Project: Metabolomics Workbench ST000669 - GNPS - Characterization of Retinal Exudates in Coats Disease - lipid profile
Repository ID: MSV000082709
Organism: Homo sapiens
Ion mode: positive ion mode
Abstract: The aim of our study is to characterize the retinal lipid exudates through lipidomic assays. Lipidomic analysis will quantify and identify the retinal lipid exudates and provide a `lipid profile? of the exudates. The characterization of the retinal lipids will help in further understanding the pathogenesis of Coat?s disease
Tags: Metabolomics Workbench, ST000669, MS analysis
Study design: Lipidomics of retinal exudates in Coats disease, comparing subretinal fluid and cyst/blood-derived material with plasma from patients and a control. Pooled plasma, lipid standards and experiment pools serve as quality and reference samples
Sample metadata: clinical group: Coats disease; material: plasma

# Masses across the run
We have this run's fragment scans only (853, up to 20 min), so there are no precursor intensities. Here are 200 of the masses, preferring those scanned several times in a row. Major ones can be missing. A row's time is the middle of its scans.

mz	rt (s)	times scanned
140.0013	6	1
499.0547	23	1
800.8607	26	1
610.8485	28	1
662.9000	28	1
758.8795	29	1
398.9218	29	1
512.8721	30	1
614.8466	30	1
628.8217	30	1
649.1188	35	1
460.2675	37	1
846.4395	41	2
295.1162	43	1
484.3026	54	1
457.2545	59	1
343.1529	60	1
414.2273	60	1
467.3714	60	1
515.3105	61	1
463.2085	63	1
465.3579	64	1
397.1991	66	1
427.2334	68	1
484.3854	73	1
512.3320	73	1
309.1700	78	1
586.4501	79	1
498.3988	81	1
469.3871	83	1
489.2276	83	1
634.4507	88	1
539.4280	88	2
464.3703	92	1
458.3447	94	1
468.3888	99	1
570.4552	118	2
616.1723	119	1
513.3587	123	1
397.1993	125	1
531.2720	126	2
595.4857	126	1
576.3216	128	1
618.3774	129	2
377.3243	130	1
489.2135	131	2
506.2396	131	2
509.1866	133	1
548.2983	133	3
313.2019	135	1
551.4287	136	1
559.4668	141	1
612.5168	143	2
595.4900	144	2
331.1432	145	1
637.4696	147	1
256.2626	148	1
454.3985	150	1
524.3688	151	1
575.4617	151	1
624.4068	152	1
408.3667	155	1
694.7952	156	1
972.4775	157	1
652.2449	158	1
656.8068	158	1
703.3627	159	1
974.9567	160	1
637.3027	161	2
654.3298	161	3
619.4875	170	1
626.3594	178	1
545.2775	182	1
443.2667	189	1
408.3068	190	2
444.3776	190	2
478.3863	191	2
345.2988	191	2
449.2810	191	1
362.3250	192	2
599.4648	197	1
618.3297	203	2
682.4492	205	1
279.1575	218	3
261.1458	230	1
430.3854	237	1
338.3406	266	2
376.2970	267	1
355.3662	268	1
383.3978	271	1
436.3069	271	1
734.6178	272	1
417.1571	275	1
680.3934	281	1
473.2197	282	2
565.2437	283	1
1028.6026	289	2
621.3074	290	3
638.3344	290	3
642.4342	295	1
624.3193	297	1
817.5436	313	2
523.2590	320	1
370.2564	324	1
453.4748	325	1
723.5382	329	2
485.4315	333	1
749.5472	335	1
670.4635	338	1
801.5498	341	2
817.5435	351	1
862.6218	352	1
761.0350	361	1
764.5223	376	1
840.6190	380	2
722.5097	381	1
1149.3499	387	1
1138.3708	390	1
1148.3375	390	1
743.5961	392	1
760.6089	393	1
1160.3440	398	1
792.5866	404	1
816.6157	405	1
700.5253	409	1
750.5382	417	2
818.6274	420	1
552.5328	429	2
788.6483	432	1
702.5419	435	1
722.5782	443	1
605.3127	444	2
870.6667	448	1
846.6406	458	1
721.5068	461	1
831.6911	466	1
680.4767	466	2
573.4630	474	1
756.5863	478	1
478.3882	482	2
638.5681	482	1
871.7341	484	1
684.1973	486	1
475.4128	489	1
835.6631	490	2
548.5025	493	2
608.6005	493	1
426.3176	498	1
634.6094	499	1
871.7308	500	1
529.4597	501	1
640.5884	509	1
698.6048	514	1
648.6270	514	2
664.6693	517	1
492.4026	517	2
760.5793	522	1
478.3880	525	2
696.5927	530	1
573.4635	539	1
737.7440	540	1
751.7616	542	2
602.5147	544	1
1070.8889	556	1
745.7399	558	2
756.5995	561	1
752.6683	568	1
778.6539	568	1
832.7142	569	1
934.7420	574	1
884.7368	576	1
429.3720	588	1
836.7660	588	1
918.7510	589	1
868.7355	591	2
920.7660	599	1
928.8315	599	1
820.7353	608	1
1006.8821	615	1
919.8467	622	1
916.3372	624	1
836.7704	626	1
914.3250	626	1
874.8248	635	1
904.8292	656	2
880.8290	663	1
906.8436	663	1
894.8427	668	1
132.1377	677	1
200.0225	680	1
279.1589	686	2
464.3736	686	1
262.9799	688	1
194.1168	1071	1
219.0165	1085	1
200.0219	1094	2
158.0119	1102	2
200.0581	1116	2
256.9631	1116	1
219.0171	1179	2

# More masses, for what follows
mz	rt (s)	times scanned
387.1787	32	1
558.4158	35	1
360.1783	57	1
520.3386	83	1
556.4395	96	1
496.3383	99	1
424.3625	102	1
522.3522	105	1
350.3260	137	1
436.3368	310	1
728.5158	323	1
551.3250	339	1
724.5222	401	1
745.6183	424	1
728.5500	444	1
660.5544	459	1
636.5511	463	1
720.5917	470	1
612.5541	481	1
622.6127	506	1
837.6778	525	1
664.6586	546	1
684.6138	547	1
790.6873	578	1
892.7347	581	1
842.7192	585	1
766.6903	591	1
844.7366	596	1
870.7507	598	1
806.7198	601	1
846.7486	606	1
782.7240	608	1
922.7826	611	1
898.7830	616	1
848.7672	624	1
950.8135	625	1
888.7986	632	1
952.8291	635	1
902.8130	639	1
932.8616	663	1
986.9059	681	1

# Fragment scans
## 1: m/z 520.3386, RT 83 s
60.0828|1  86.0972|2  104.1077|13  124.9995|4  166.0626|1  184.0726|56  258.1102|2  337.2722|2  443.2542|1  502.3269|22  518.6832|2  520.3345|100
Fragments are those of a lysophosphatidylcholine. Mass fits LPC 18:2, C26H50NO7P, as [M+H]+.
Peaks: 520.3345 precursor | 502.3269 C26H49NO6P+ (H2O lost) | 337.2722 C21H37O3+ | 184.0726 C5H15NO4P+ | 124.9995 C2H6O4P+ | 104.1077 C5H14NO+ | 86.0972 C5H12N+

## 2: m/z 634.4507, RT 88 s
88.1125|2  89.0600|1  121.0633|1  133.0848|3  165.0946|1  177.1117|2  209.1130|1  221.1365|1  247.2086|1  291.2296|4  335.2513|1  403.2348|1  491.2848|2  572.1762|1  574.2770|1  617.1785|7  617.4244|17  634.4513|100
Tentatively Nonoxynol-9, CCCCCCCCCc1ccc(OCCOCCOCCOCCOCCOCCOCCOCCOCCO)cc1 (C33H60O10, [M+NH4]+). (p = 0.64). Likely class: Phenol ethers.
Peaks: 634.4513 precursor | 617.4244 C33H61O10+ (NH3 lost) | 491.2848 C24H43O10+ | 291.2296 C19H31O2+ | 221.1365 C10H21O5+ | 177.1117 C8H17O4+ | 133.0848 C6H13O3+ | 89.0600 C4H9O2+
Candidates for C33H60O10 [M+NH4]+, with the chance of each: Nonoxynol-9, CCCCCCCCCc1ccc(OCCOCCOCCOCCOCCOCCOCCOCCOCCO)cc1: 0.64 | CCC(C)CCC(CC)c1ccc(OCCOCCOCCOCCOCCOCCOCCOCCOCCO)cc1: 0.07 | CCC(C)CC(C)(CC)c1ccc(OCCOCCOCCOCCOCCOCCOCCOCCOCCO)cc1: 0.06 | CCCCCCC(C)(C)c1ccc(OCCOCCOCCOCCOCCOCCOCCOCCOCCO)cc1: 0.04 | something else: 0.19

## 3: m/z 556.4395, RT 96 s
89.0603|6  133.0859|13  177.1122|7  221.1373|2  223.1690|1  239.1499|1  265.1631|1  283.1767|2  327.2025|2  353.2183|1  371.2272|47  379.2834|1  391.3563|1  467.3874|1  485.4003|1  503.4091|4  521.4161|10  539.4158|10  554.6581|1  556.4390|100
Tentatively Octaethylene glycol monododecyl ether, CCCCCCCCCCCCOCCOCCOCCOCCOCCOCCOCCOCCO or a related isomer (C28H58O9, [M+NH4]+). (p = 0.59). Likely class: Organooxygen compounds.
Peaks: 556.4390 precursor | 539.4158 C28H59O9+ (NH3 lost) | 371.2272 C16H35O9+ | 327.2025 C14H31O8+ | 177.1122 C8H17O4+ | 133.0859 C6H13O3+ | 89.0603 C4H9O2+

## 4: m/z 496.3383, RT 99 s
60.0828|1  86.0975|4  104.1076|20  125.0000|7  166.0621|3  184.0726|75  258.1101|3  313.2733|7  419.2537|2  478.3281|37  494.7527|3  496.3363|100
Fragments are those of a lysophosphatidylcholine. Mass fits LPC 16:0, C24H50NO7P, as [M+H]+.
Peaks: 496.3363 precursor | 478.3281 C24H49NO6P+ (H2O lost) | 313.2733 C19H37O3+ | 258.1101 C8H21NO6P+ | 184.0726 C5H15NO4P+ | 125.0000 C2H6O4P+ | 104.1076 C5H14NO+

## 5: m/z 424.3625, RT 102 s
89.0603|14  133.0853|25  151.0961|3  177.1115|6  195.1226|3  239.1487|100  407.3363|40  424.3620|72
Likely Laureth-5, CCCCCCCCCCCCOCCOCCOCCOCCOCCO or a close isomer (C22H46O6, [M+NH4]+). (p = 0.78). Likely class: Organooxygen compounds.
Peaks: 424.3620 precursor | 407.3363 C22H47O6+ (NH3 lost) | 239.1487 C10H23O6+

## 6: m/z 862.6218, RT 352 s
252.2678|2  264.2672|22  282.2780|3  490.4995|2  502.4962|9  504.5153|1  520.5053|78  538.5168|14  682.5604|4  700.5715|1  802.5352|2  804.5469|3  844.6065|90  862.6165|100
A weak lead: Hex2Cer 34:1;O2, C46H87NO13, [M+H]+. (p = 0.67).
Peaks: 862.6165 precursor | 682.5604 C40H76NO7+ | 538.5168 C34H68NO3+ | 520.5053 C34H66NO2+ | 502.4962 C34H64NO+ | 264.2672 C18H34N+

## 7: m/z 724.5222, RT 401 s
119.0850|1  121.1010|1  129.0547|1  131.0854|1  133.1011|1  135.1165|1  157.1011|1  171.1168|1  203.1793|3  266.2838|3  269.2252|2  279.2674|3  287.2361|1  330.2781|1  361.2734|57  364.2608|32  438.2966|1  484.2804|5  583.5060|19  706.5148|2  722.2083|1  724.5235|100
A weak lead: PE O-36:5, C41H74NO7P, [M+H]+. (p = 0.59).
Peaks: 724.5235 precursor | 583.5060 C39H67O3+ | 484.2804 C25H43NO6P+ | 361.2734 C23H37O3+ | 279.2674 C19H35O+ | 266.2838 C18H36N+ | 203.1793 C15H23+

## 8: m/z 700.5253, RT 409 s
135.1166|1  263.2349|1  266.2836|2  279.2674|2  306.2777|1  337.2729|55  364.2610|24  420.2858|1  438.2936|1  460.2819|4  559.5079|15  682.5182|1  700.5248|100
A weak lead: PE O-34:3, C39H74NO7P, [M+H]+. (p = 0.58).
Peaks: 700.5248 precursor | 559.5079 C37H67O3+ | 460.2819 C23H43NO6P+ | 337.2729 C21H37O3+

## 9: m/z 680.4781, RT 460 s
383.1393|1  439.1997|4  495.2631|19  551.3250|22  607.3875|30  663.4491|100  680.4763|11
Likely Tris(2,4-di-tert-butylphenyl)phosphate, CC(C)(C)c1ccc(OP(=O)(Oc2ccc(C(C)(C)C)cc2C(C)(C)C)Oc2ccc(C(C)(C)C)cc2C(C)(C)C)c(C(C)(C)C)c1 (C42H63O4P, [M+NH4]+). (p = 0.73). Likely class: Organic phosphoric acids and derivatives.
Peaks: 680.4763 precursor | 663.4491 C42H64O4P+ (NH3 lost) | 607.3875 C38H56O4P+ (C4H11N lost) | 551.3250 C34H48O4P+ | 495.2631 C30H40O4P+ | 439.1997 C26H32O4P+
Candidates for C42H63O4P [M+NH4]+, with the chance of each: Tris(2,4-di-tert-butylphenyl)phosphate, CC(C)(C)c1ccc(OP(=O)(Oc2ccc(C(C)(C)C)cc2C(C)(C)C)Oc2ccc(C(C)(C)C)cc2C(C)(C)C)c(C(C)(C)C)c1: 0.73 | tris(3,5-ditert-butylphenyl) phosphate, CC(C)(C)c1cc(OP(=O)(Oc2cc(C(C)(C)C)cc(C(C)(C)C)c2)Oc2cc(C(C)(C)C)cc(C(C)(C)C)c2)cc(C(C)(C)C)c1: 0.04 | something else: 0.23

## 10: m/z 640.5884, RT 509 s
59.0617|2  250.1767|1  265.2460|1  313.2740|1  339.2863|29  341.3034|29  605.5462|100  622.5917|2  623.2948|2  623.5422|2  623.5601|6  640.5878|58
Level 3: DG 18:0_18:1 | C39H74O5 | [M+NH4]+.
Peaks: 640.5878 precursor | 623.5601 C39H75O5+ (NH3 lost) | 605.5462 C39H73O4+ (H2O + NH3 lost) | 341.3034 C21H41O3+

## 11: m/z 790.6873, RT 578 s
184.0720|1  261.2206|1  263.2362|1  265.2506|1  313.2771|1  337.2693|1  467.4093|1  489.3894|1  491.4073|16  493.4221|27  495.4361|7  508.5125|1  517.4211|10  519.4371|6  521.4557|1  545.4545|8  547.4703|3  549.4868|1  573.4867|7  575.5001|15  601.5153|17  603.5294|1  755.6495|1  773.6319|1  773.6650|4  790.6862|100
Level 3: TG 46:3 | C49H88O6 | [M+NH4]+.
Peaks: 790.6862 precursor | 773.6650 C49H89O6+ (NH3 lost) | 755.6495 C49H87O5+ (H2O + NH3 lost) | 601.5153 C39H69O4+ | 575.5001 C37H67O4+ | 573.4867 C37H65O4+ | 547.4703 C35H63O4+ | 545.4545 C35H61O4+ | 519.4371 C33H59O4+ | 517.4211 C33H57O4+ | 493.4221 C31H57O4+ | 491.4073 C31H55O4+

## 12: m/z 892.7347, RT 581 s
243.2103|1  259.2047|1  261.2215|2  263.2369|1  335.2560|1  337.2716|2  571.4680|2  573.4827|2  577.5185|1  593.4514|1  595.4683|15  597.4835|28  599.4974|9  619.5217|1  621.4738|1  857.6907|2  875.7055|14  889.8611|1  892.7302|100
triacylglycerol; TG 54:8; C57H94O6; [M+NH4]+.
Peaks: 892.7302 precursor | 875.7055 C57H95O6+ (NH3 lost) | 597.4835 C39H65O4+ | 595.4683 C39H63O4+ | 573.4827 C37H65O4+ | 571.4680 C37H63O4+ | 337.2716 C21H37O3+ | 335.2560 C21H35O3+ | 261.2215 C18H29O+

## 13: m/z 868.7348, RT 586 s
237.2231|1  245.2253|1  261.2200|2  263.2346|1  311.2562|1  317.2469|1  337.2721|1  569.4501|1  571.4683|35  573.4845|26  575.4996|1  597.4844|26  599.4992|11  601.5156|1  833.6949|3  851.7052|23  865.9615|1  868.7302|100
[M+NH4]+ of TG 52:6, C55H94O6 (rule-based lipid annotation).
Peaks: 868.7302 precursor | 851.7052 C55H95O6+ (NH3 lost) | 833.6949 C55H93O5+ (H2O + NH3 lost) | 599.4992 C39H67O4+ | 597.4844 C39H65O4+ | 573.4845 C37H65O4+ | 571.4683 C37H63O4+ | 261.2200 C18H29O+

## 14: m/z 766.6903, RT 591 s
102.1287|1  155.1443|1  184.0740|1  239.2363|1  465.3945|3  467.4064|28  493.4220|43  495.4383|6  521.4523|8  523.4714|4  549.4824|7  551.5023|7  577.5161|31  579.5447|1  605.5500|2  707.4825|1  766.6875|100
[M+NH4]+ of TG 44:1, C47H88O6 (rule-based lipid annotation).
Peaks: 766.6875 precursor | 577.5161 C37H69O4+ | 551.5023 C35H67O4+ | 523.4714 C33H63O4+ | 521.4523 C33H61O4+ | 495.4383 C31H59O4+ | 493.4220 C31H57O4+ | 467.4064 C29H55O4+ | 465.3945 C29H53O4+

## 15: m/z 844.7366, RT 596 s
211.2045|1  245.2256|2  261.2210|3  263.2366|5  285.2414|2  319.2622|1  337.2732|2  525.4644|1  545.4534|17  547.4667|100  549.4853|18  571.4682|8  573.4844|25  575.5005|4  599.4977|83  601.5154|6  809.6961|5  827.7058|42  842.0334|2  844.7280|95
[M+NH4]+ of TG 50:4, C53H94O6 (rule-based lipid annotation).
Peaks: 844.7280 precursor | 827.7058 C53H95O6+ (NH3 lost) | 809.6961 C53H93O5+ (H2O + NH3 lost) | 601.5154 C39H69O4+ | 575.5005 C37H67O4+ | 573.4844 C37H65O4+ | 571.4682 C37H63O4+ | 549.4853 C35H65O4+ | 545.4534 C35H61O4+ | 263.2366 C18H31O+

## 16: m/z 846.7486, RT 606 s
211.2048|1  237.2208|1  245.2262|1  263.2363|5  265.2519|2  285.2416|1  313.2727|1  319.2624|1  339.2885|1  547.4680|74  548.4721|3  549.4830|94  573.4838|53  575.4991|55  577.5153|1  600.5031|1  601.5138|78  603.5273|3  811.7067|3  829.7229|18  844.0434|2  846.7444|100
triacylglycerol; TG 50:3; C53H96O6; [M+NH4]+. Only the total of carbons and double bonds is known.
Peaks: 846.7444 precursor | 829.7229 C53H97O6+ (NH3 lost) | 601.5138 C39H69O4+ | 575.4991 C37H67O4+ | 573.4838 C37H65O4+ | 549.4830 C35H65O4+ | 547.4680 C35H63O4+ | 263.2363 C18H31O+

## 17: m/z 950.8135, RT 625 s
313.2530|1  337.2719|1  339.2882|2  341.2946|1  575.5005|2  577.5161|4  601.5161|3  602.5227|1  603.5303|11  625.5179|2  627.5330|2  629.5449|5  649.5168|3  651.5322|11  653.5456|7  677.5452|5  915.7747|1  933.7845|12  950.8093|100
Lipid: TG 58:7 (C61H104O6, [M+NH4]+).
Peaks: 950.8093 precursor | 933.7845 C61H105O6+ (NH3 lost) | 915.7747 C61H103O5+ (H2O + NH3 lost) | 677.5452 C45H73O4+ | 653.5456 C43H73O4+ | 651.5322 C43H71O4+ | 649.5168 C43H69O4+ | 629.5449 C41H73O4+ | 627.5330 C41H71O4+ | 625.5179 C41H69O4+ | 603.5303 C39H71O4+ | 601.5161 C39H69O4+ | 577.5161 C37H69O4+ | 575.5005 C37H67O4+ | 339.2882 C21H39O3+ | 337.2719 C21H37O3+ | 313.2530 C22H33O+

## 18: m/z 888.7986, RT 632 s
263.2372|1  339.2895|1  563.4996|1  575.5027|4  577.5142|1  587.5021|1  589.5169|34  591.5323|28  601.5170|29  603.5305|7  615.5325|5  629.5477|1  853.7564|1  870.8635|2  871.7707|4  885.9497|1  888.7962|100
Level 3: TG 53:3 | C56H102O6 | [M+NH4]+.
Peaks: 888.7962 precursor | 871.7707 C56H103O6+ (NH3 lost) | 615.5325 C40H71O4+ | 603.5305 C39H71O4+ | 601.5170 C39H69O4+ | 591.5323 C38H71O4+ | 589.5169 C38H69O4+ | 577.5142 C37H69O4+ | 575.5027 C37H67O4+

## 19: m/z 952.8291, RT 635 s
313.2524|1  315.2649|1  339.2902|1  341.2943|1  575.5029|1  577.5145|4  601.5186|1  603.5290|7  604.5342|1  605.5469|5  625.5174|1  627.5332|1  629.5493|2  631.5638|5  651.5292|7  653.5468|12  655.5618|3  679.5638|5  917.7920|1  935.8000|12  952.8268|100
Level 3: TG 58:6 | C61H106O6 | [M+NH4]+. Sum composition; the individual chains are not resolved.
Peaks: 952.8268 precursor | 935.8000 C61H107O6+ (NH3 lost) | 917.7920 C61H105O5+ (H2O + NH3 lost) | 679.5638 C45H75O4+ | 655.5618 C43H75O4+ | 653.5468 C43H73O4+ | 651.5292 C43H71O4+ | 631.5638 C41H75O4+ | 629.5493 C41H73O4+ | 627.5332 C41H71O4+ | 625.5174 C41H69O4+ | 605.5469 C39H73O4+ | 601.5186 C39H69O4+ | 577.5145 C37H69O4+ | 575.5029 C37H67O4+ | 339.2902 C21H39O3+ | 313.2524 C22H33O+

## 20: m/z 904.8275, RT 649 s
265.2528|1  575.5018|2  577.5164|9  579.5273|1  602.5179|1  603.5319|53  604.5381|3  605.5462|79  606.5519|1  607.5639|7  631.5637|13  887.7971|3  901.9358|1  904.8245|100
[M+NH4]+ of TG 54:2, C57H106O6 (rule-based lipid annotation).
Peaks: 904.8245 precursor | 631.5637 C41H75O4+ | 607.5639 C39H75O4+ | 605.5462 C39H73O4+ | 603.5319 C39H71O4+ | 577.5164 C37H69O4+

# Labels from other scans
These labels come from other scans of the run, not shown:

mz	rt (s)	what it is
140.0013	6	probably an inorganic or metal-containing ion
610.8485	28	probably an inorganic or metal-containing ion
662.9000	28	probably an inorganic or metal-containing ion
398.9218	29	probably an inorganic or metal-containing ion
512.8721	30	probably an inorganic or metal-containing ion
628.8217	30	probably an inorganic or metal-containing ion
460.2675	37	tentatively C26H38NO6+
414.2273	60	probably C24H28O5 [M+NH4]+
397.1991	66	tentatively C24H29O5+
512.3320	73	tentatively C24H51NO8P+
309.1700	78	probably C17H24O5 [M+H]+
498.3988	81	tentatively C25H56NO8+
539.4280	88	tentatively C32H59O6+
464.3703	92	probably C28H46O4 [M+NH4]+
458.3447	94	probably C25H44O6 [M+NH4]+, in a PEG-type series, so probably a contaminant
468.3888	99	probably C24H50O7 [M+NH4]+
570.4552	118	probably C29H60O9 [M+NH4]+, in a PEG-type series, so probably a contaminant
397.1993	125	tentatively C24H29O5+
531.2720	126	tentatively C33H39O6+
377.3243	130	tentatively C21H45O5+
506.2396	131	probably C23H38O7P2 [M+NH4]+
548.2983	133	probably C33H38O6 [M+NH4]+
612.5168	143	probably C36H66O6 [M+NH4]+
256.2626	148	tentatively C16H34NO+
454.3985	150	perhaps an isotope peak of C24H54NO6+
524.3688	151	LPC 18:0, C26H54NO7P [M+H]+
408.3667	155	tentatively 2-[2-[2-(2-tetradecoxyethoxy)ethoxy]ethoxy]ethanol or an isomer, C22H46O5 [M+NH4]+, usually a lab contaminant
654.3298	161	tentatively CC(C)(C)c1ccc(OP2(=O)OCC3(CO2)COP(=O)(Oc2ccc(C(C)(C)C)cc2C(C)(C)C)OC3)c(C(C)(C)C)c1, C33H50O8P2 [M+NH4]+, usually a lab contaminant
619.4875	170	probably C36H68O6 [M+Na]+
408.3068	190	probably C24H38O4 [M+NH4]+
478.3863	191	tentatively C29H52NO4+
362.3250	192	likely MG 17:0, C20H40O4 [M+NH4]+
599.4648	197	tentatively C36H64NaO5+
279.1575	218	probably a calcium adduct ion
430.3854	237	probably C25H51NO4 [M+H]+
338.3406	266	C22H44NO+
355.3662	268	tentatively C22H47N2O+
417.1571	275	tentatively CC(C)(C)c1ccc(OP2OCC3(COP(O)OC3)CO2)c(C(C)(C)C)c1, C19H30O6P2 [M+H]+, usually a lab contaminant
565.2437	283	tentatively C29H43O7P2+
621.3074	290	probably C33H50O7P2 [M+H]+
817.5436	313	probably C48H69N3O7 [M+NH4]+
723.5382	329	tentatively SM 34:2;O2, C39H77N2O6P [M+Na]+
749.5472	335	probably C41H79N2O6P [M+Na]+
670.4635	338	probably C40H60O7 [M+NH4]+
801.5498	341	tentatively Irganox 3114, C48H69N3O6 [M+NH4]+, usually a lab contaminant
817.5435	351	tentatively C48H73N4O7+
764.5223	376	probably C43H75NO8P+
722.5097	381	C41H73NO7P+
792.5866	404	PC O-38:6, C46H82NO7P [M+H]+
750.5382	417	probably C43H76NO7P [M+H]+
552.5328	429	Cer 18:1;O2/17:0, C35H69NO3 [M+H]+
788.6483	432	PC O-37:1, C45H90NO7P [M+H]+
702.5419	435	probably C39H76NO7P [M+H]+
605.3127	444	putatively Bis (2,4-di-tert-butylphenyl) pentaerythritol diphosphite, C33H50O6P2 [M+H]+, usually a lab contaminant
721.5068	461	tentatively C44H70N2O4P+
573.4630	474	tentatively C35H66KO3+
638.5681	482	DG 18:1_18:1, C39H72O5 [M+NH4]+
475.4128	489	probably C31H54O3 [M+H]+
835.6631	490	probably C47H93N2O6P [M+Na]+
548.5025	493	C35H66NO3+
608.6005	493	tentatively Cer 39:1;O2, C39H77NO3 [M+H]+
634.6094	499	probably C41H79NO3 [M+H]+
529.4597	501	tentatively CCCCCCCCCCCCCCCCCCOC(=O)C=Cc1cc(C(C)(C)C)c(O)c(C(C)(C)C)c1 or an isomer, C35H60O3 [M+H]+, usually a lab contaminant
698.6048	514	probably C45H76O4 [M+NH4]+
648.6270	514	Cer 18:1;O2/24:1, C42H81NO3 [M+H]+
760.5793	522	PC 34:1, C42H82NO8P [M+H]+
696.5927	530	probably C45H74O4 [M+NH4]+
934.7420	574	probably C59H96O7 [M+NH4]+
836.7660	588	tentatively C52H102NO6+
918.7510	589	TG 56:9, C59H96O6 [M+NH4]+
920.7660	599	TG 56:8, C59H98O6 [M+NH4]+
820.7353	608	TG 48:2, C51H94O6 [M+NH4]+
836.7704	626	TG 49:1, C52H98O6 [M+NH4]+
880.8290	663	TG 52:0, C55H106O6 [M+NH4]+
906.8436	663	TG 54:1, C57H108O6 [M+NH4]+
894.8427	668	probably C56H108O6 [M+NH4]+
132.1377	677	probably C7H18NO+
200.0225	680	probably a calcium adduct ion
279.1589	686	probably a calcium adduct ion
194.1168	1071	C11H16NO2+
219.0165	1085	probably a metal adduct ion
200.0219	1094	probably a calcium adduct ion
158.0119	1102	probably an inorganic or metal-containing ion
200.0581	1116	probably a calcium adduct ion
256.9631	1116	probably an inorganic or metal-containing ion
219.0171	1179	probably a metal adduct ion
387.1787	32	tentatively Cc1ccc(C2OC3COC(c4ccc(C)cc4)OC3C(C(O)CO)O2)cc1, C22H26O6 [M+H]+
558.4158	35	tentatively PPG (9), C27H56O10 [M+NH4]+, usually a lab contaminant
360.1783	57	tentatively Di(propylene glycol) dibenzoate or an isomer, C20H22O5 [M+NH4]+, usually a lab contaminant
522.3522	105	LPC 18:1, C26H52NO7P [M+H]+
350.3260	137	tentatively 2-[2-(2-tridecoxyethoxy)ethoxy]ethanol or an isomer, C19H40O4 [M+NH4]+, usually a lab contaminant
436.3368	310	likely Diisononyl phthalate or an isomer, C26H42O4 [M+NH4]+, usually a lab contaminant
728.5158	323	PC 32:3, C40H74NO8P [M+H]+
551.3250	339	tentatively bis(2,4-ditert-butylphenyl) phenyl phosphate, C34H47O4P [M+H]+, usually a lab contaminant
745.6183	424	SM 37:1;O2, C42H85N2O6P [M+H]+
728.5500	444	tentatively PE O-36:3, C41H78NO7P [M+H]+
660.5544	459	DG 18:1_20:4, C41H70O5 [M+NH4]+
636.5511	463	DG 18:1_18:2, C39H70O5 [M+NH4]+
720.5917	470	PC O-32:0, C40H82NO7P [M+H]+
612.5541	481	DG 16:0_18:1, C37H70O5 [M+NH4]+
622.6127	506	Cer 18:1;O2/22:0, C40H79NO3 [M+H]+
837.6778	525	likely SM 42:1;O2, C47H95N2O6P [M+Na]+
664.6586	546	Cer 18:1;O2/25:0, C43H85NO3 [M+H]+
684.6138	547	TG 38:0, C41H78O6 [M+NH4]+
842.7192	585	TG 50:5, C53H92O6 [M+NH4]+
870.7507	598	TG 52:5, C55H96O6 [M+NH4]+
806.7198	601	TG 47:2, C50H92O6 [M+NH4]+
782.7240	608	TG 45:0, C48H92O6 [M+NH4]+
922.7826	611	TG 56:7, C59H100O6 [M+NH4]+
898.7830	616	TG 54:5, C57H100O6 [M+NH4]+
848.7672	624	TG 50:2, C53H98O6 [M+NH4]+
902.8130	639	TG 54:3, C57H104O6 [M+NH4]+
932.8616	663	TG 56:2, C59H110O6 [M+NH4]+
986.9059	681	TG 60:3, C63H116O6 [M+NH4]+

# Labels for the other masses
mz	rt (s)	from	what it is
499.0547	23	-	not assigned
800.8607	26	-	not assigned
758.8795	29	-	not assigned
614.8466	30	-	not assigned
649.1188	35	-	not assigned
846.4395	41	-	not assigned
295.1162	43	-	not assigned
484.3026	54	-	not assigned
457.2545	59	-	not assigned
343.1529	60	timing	probably [M+H]+ of the molecule that gives 360.1783 (tentatively Di(propylene glycol) dibenzoate or an isomer), usually a lab contaminant
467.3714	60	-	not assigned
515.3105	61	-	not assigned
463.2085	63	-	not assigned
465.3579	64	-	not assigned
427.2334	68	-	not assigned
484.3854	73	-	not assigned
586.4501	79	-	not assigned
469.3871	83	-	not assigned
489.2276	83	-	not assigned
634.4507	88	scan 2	tentatively Nonoxynol-9, C33H60O10 [M+NH4]+, usually a lab contaminant
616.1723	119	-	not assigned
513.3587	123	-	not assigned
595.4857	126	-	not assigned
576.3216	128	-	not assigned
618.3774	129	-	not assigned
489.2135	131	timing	probably [M+H]+ of the molecule that gives 506.2396 (C23H38O7P2)
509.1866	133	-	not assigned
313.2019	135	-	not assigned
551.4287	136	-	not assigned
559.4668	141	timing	probably [M+H-2H2O]+ of the molecule that gives 612.5168 (C36H66O6)
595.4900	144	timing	probably [M+H]+ of the molecule that gives 612.5168 (C36H66O6)
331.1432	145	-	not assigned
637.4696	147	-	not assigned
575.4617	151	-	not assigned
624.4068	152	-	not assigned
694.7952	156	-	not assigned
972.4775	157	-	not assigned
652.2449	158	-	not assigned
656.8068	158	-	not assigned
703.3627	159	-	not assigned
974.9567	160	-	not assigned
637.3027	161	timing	probably [M+H]+ of the molecule that gives 654.3298 (C33H50O8P2), usually a lab contaminant
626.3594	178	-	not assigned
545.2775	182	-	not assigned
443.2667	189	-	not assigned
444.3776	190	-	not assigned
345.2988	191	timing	probably [M+H]+ of the molecule that gives 362.3250 (likely MG 17:0)
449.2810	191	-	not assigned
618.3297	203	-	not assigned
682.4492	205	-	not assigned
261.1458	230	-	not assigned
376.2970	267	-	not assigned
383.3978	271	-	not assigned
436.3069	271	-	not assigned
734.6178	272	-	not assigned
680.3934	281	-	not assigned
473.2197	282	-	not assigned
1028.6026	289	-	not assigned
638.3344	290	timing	probably [M+NH4]+ of the molecule that gives 621.3074 (C33H50O7P2)
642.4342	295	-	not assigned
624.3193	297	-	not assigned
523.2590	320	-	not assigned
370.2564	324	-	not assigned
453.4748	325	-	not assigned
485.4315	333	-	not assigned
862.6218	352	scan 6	tentatively Hex2Cer 34:1;O2, C46H87NO13 [M+H]+
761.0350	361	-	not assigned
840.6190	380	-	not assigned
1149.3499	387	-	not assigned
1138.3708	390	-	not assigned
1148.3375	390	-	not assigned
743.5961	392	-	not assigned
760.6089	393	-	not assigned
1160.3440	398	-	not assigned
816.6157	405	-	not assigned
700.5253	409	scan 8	tentatively PE O-34:3, C39H74NO7P [M+H]+
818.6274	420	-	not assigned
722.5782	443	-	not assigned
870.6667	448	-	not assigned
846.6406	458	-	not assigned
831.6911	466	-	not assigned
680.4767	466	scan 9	likely Tris(2,4-di-tert-butylphenyl)phosphate, C42H63O4P [M+NH4]+, usually a lab contaminant
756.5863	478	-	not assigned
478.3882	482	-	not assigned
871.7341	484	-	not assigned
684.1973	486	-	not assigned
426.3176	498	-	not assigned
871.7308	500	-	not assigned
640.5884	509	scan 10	DG 18:0_18:1, C39H74O5 [M+NH4]+
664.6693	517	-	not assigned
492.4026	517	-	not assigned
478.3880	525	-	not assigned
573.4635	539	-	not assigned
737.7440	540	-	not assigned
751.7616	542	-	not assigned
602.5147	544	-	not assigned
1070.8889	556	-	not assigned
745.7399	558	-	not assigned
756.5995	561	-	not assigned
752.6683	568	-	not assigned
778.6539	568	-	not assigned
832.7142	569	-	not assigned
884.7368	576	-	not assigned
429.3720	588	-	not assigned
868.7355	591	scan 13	TG 52:6, C55H94O6 [M+NH4]+
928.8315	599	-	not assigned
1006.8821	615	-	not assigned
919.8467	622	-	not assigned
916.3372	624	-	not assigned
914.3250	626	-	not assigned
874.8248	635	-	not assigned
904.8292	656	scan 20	TG 54:2, C57H106O6 [M+NH4]+
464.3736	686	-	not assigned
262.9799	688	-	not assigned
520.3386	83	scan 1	LPC 18:2, C26H50NO7P [M+H]+
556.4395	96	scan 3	tentatively Octaethylene glycol monododecyl ether or an isomer, C28H58O9 [M+NH4]+, usually a lab contaminant
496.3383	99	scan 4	LPC 16:0, C24H50NO7P [M+H]+
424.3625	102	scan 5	likely Laureth-5 or an isomer, C22H46O6 [M+NH4]+, usually a lab contaminant
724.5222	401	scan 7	tentatively PE O-36:5, C41H74NO7P [M+H]+
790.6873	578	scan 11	TG 46:3, C49H88O6 [M+NH4]+
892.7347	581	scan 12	TG 54:8, C57H94O6 [M+NH4]+
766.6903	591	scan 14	TG 44:1, C47H88O6 [M+NH4]+
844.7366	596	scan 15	TG 50:4, C53H94O6 [M+NH4]+
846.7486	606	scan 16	TG 50:3, C53H96O6 [M+NH4]+
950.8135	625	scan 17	TG 58:7, C61H104O6 [M+NH4]+
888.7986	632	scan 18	TG 53:3, C56H102O6 [M+NH4]+
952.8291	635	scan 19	TG 58:6, C61H106O6 [M+NH4]+

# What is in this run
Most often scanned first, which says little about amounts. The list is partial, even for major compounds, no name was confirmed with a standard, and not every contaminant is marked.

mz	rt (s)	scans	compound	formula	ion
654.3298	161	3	tentatively CC(C)(C)c1ccc(OP2(=O)OCC3(CO2)COP(=O)(Oc2ccc(C(C)(C)C)cc2C(C)(C)C)OC3)c(C(C)(C)C)c1, usually a lab contaminant	C33H50O8P2	[M+NH4]+
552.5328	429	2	Cer 18:1;O2/17:0	C35H69NO3	[M+H]+
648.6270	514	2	Cer 18:1;O2/24:1	C42H81NO3	[M+H]+
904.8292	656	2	TG 54:2	C57H106O6	[M+NH4]+
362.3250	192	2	likely MG 17:0	C20H40O4	[M+NH4]+
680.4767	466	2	likely Tris(2,4-di-tert-butylphenyl)phosphate, usually a lab contaminant	C42H63O4P	[M+NH4]+
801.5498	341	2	tentatively Irganox 3114, usually a lab contaminant	C48H69N3O6	[M+NH4]+
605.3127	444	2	putatively Bis (2,4-di-tert-butylphenyl) pentaerythritol diphosphite, usually a lab contaminant	C33H50O6P2	[M+H]+
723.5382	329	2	tentatively SM 34:2;O2	C39H77N2O6P	[M+Na]+
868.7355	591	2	TG 52:6	C55H94O6	[M+NH4]+
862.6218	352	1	tentatively Hex2Cer 34:1;O2	C46H87NO13	[M+H]+
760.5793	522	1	PC 34:1	C42H82NO8P	[M+H]+
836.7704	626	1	TG 49:1	C52H98O6	[M+NH4]+
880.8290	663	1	TG 52:0	C55H106O6	[M+NH4]+
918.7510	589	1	TG 56:9	C59H96O6	[M+NH4]+
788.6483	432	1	PC O-37:1	C45H90NO7P	[M+H]+
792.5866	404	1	PC O-38:6	C46H82NO7P	[M+H]+
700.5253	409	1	tentatively PE O-34:3	C39H74NO7P	[M+H]+
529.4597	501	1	tentatively CCCCCCCCCCCCCCCCCCOC(=O)C=Cc1cc(C(C)(C)C)c(O)c(C(C)(C)C)c1 or an isomer, usually a lab contaminant	C35H60O3	[M+H]+
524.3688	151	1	LPC 18:0	C26H54NO7P	[M+H]+
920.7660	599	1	TG 56:8	C59H98O6	[M+NH4]+
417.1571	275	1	tentatively CC(C)(C)c1ccc(OP2OCC3(COP(O)OC3)CO2)c(C(C)(C)C)c1, usually a lab contaminant	C19H30O6P2	[M+H]+
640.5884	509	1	DG 18:0_18:1	C39H74O5	[M+NH4]+
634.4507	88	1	tentatively Nonoxynol-9, usually a lab contaminant	C33H60O10	[M+NH4]+
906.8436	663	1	TG 54:1	C57H108O6	[M+NH4]+
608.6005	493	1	tentatively Cer 39:1;O2	C39H77NO3	[M+H]+
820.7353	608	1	TG 48:2	C51H94O6	[M+NH4]+
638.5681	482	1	DG 18:1_18:1	C39H72O5	[M+NH4]+
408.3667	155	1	tentatively 2-[2-[2-(2-tetradecoxyethoxy)ethoxy]ethoxy]ethanol or an isomer, usually a lab contaminant	C22H46O5	[M+NH4]+
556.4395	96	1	tentatively Octaethylene glycol monododecyl ether or an isomer, usually a lab contaminant	C28H58O9	[M+NH4]+
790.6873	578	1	TG 46:3	C49H88O6	[M+NH4]+
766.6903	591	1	TG 44:1	C47H88O6	[M+NH4]+
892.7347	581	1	TG 54:8	C57H94O6	[M+NH4]+
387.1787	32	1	tentatively Cc1ccc(C2OC3COC(c4ccc(C)cc4)OC3C(C(O)CO)O2)cc1	C22H26O6	[M+H]+
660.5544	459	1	DG 18:1_20:4	C41H70O5	[M+NH4]+
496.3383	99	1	LPC 16:0	C24H50NO7P	[M+H]+
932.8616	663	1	TG 56:2	C59H110O6	[M+NH4]+
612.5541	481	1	DG 16:0_18:1	C37H70O5	[M+NH4]+
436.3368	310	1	likely Diisononyl phthalate or an isomer, usually a lab contaminant	C26H42O4	[M+NH4]+
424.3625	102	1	likely Laureth-5 or an isomer, usually a lab contaminant	C22H46O6	[M+NH4]+
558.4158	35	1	tentatively PPG (9), usually a lab contaminant	C27H56O10	[M+NH4]+
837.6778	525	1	likely SM 42:1;O2	C47H95N2O6P	[M+Na]+
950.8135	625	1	TG 58:7	C61H104O6	[M+NH4]+
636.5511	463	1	DG 18:1_18:2	C39H70O5	[M+NH4]+
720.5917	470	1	PC O-32:0	C40H82NO7P	[M+H]+
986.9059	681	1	TG 60:3	C63H116O6	[M+NH4]+
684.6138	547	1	TG 38:0	C41H78O6	[M+NH4]+
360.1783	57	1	tentatively Di(propylene glycol) dibenzoate or an isomer, usually a lab contaminant	C20H22O5	[M+NH4]+
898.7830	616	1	TG 54:5	C57H100O6	[M+NH4]+
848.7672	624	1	TG 50:2	C53H98O6	[M+NH4]+
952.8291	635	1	TG 58:6	C61H106O6	[M+NH4]+
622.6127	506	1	Cer 18:1;O2/22:0	C40H79NO3	[M+H]+
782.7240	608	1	TG 45:0	C48H92O6	[M+NH4]+
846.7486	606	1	TG 50:3	C53H96O6	[M+NH4]+
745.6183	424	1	SM 37:1;O2	C42H85N2O6P	[M+H]+
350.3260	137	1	tentatively 2-[2-(2-tridecoxyethoxy)ethoxy]ethanol or an isomer, usually a lab contaminant	C19H40O4	[M+NH4]+
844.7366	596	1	TG 50:4	C53H94O6	[M+NH4]+
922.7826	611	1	TG 56:7	C59H100O6	[M+NH4]+
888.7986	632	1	TG 53:3	C56H102O6	[M+NH4]+
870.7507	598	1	TG 52:5	C55H96O6	[M+NH4]+
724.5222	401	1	tentatively PE O-36:5	C41H74NO7P	[M+H]+
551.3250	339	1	tentatively bis(2,4-ditert-butylphenyl) phenyl phosphate, usually a lab contaminant	C34H47O4P	[M+H]+
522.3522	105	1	LPC 18:1	C26H52NO7P	[M+H]+
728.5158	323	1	PC 32:3	C40H74NO8P	[M+H]+
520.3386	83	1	LPC 18:2	C26H50NO7P	[M+H]+
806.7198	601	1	TG 47:2	C50H92O6	[M+NH4]+
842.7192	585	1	TG 50:5	C53H92O6	[M+NH4]+
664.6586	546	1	Cer 18:1;O2/25:0	C43H85NO3	[M+H]+
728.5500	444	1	tentatively PE O-36:3	C41H78NO7P	[M+H]+
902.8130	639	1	TG 54:3	C57H104O6	[M+NH4]+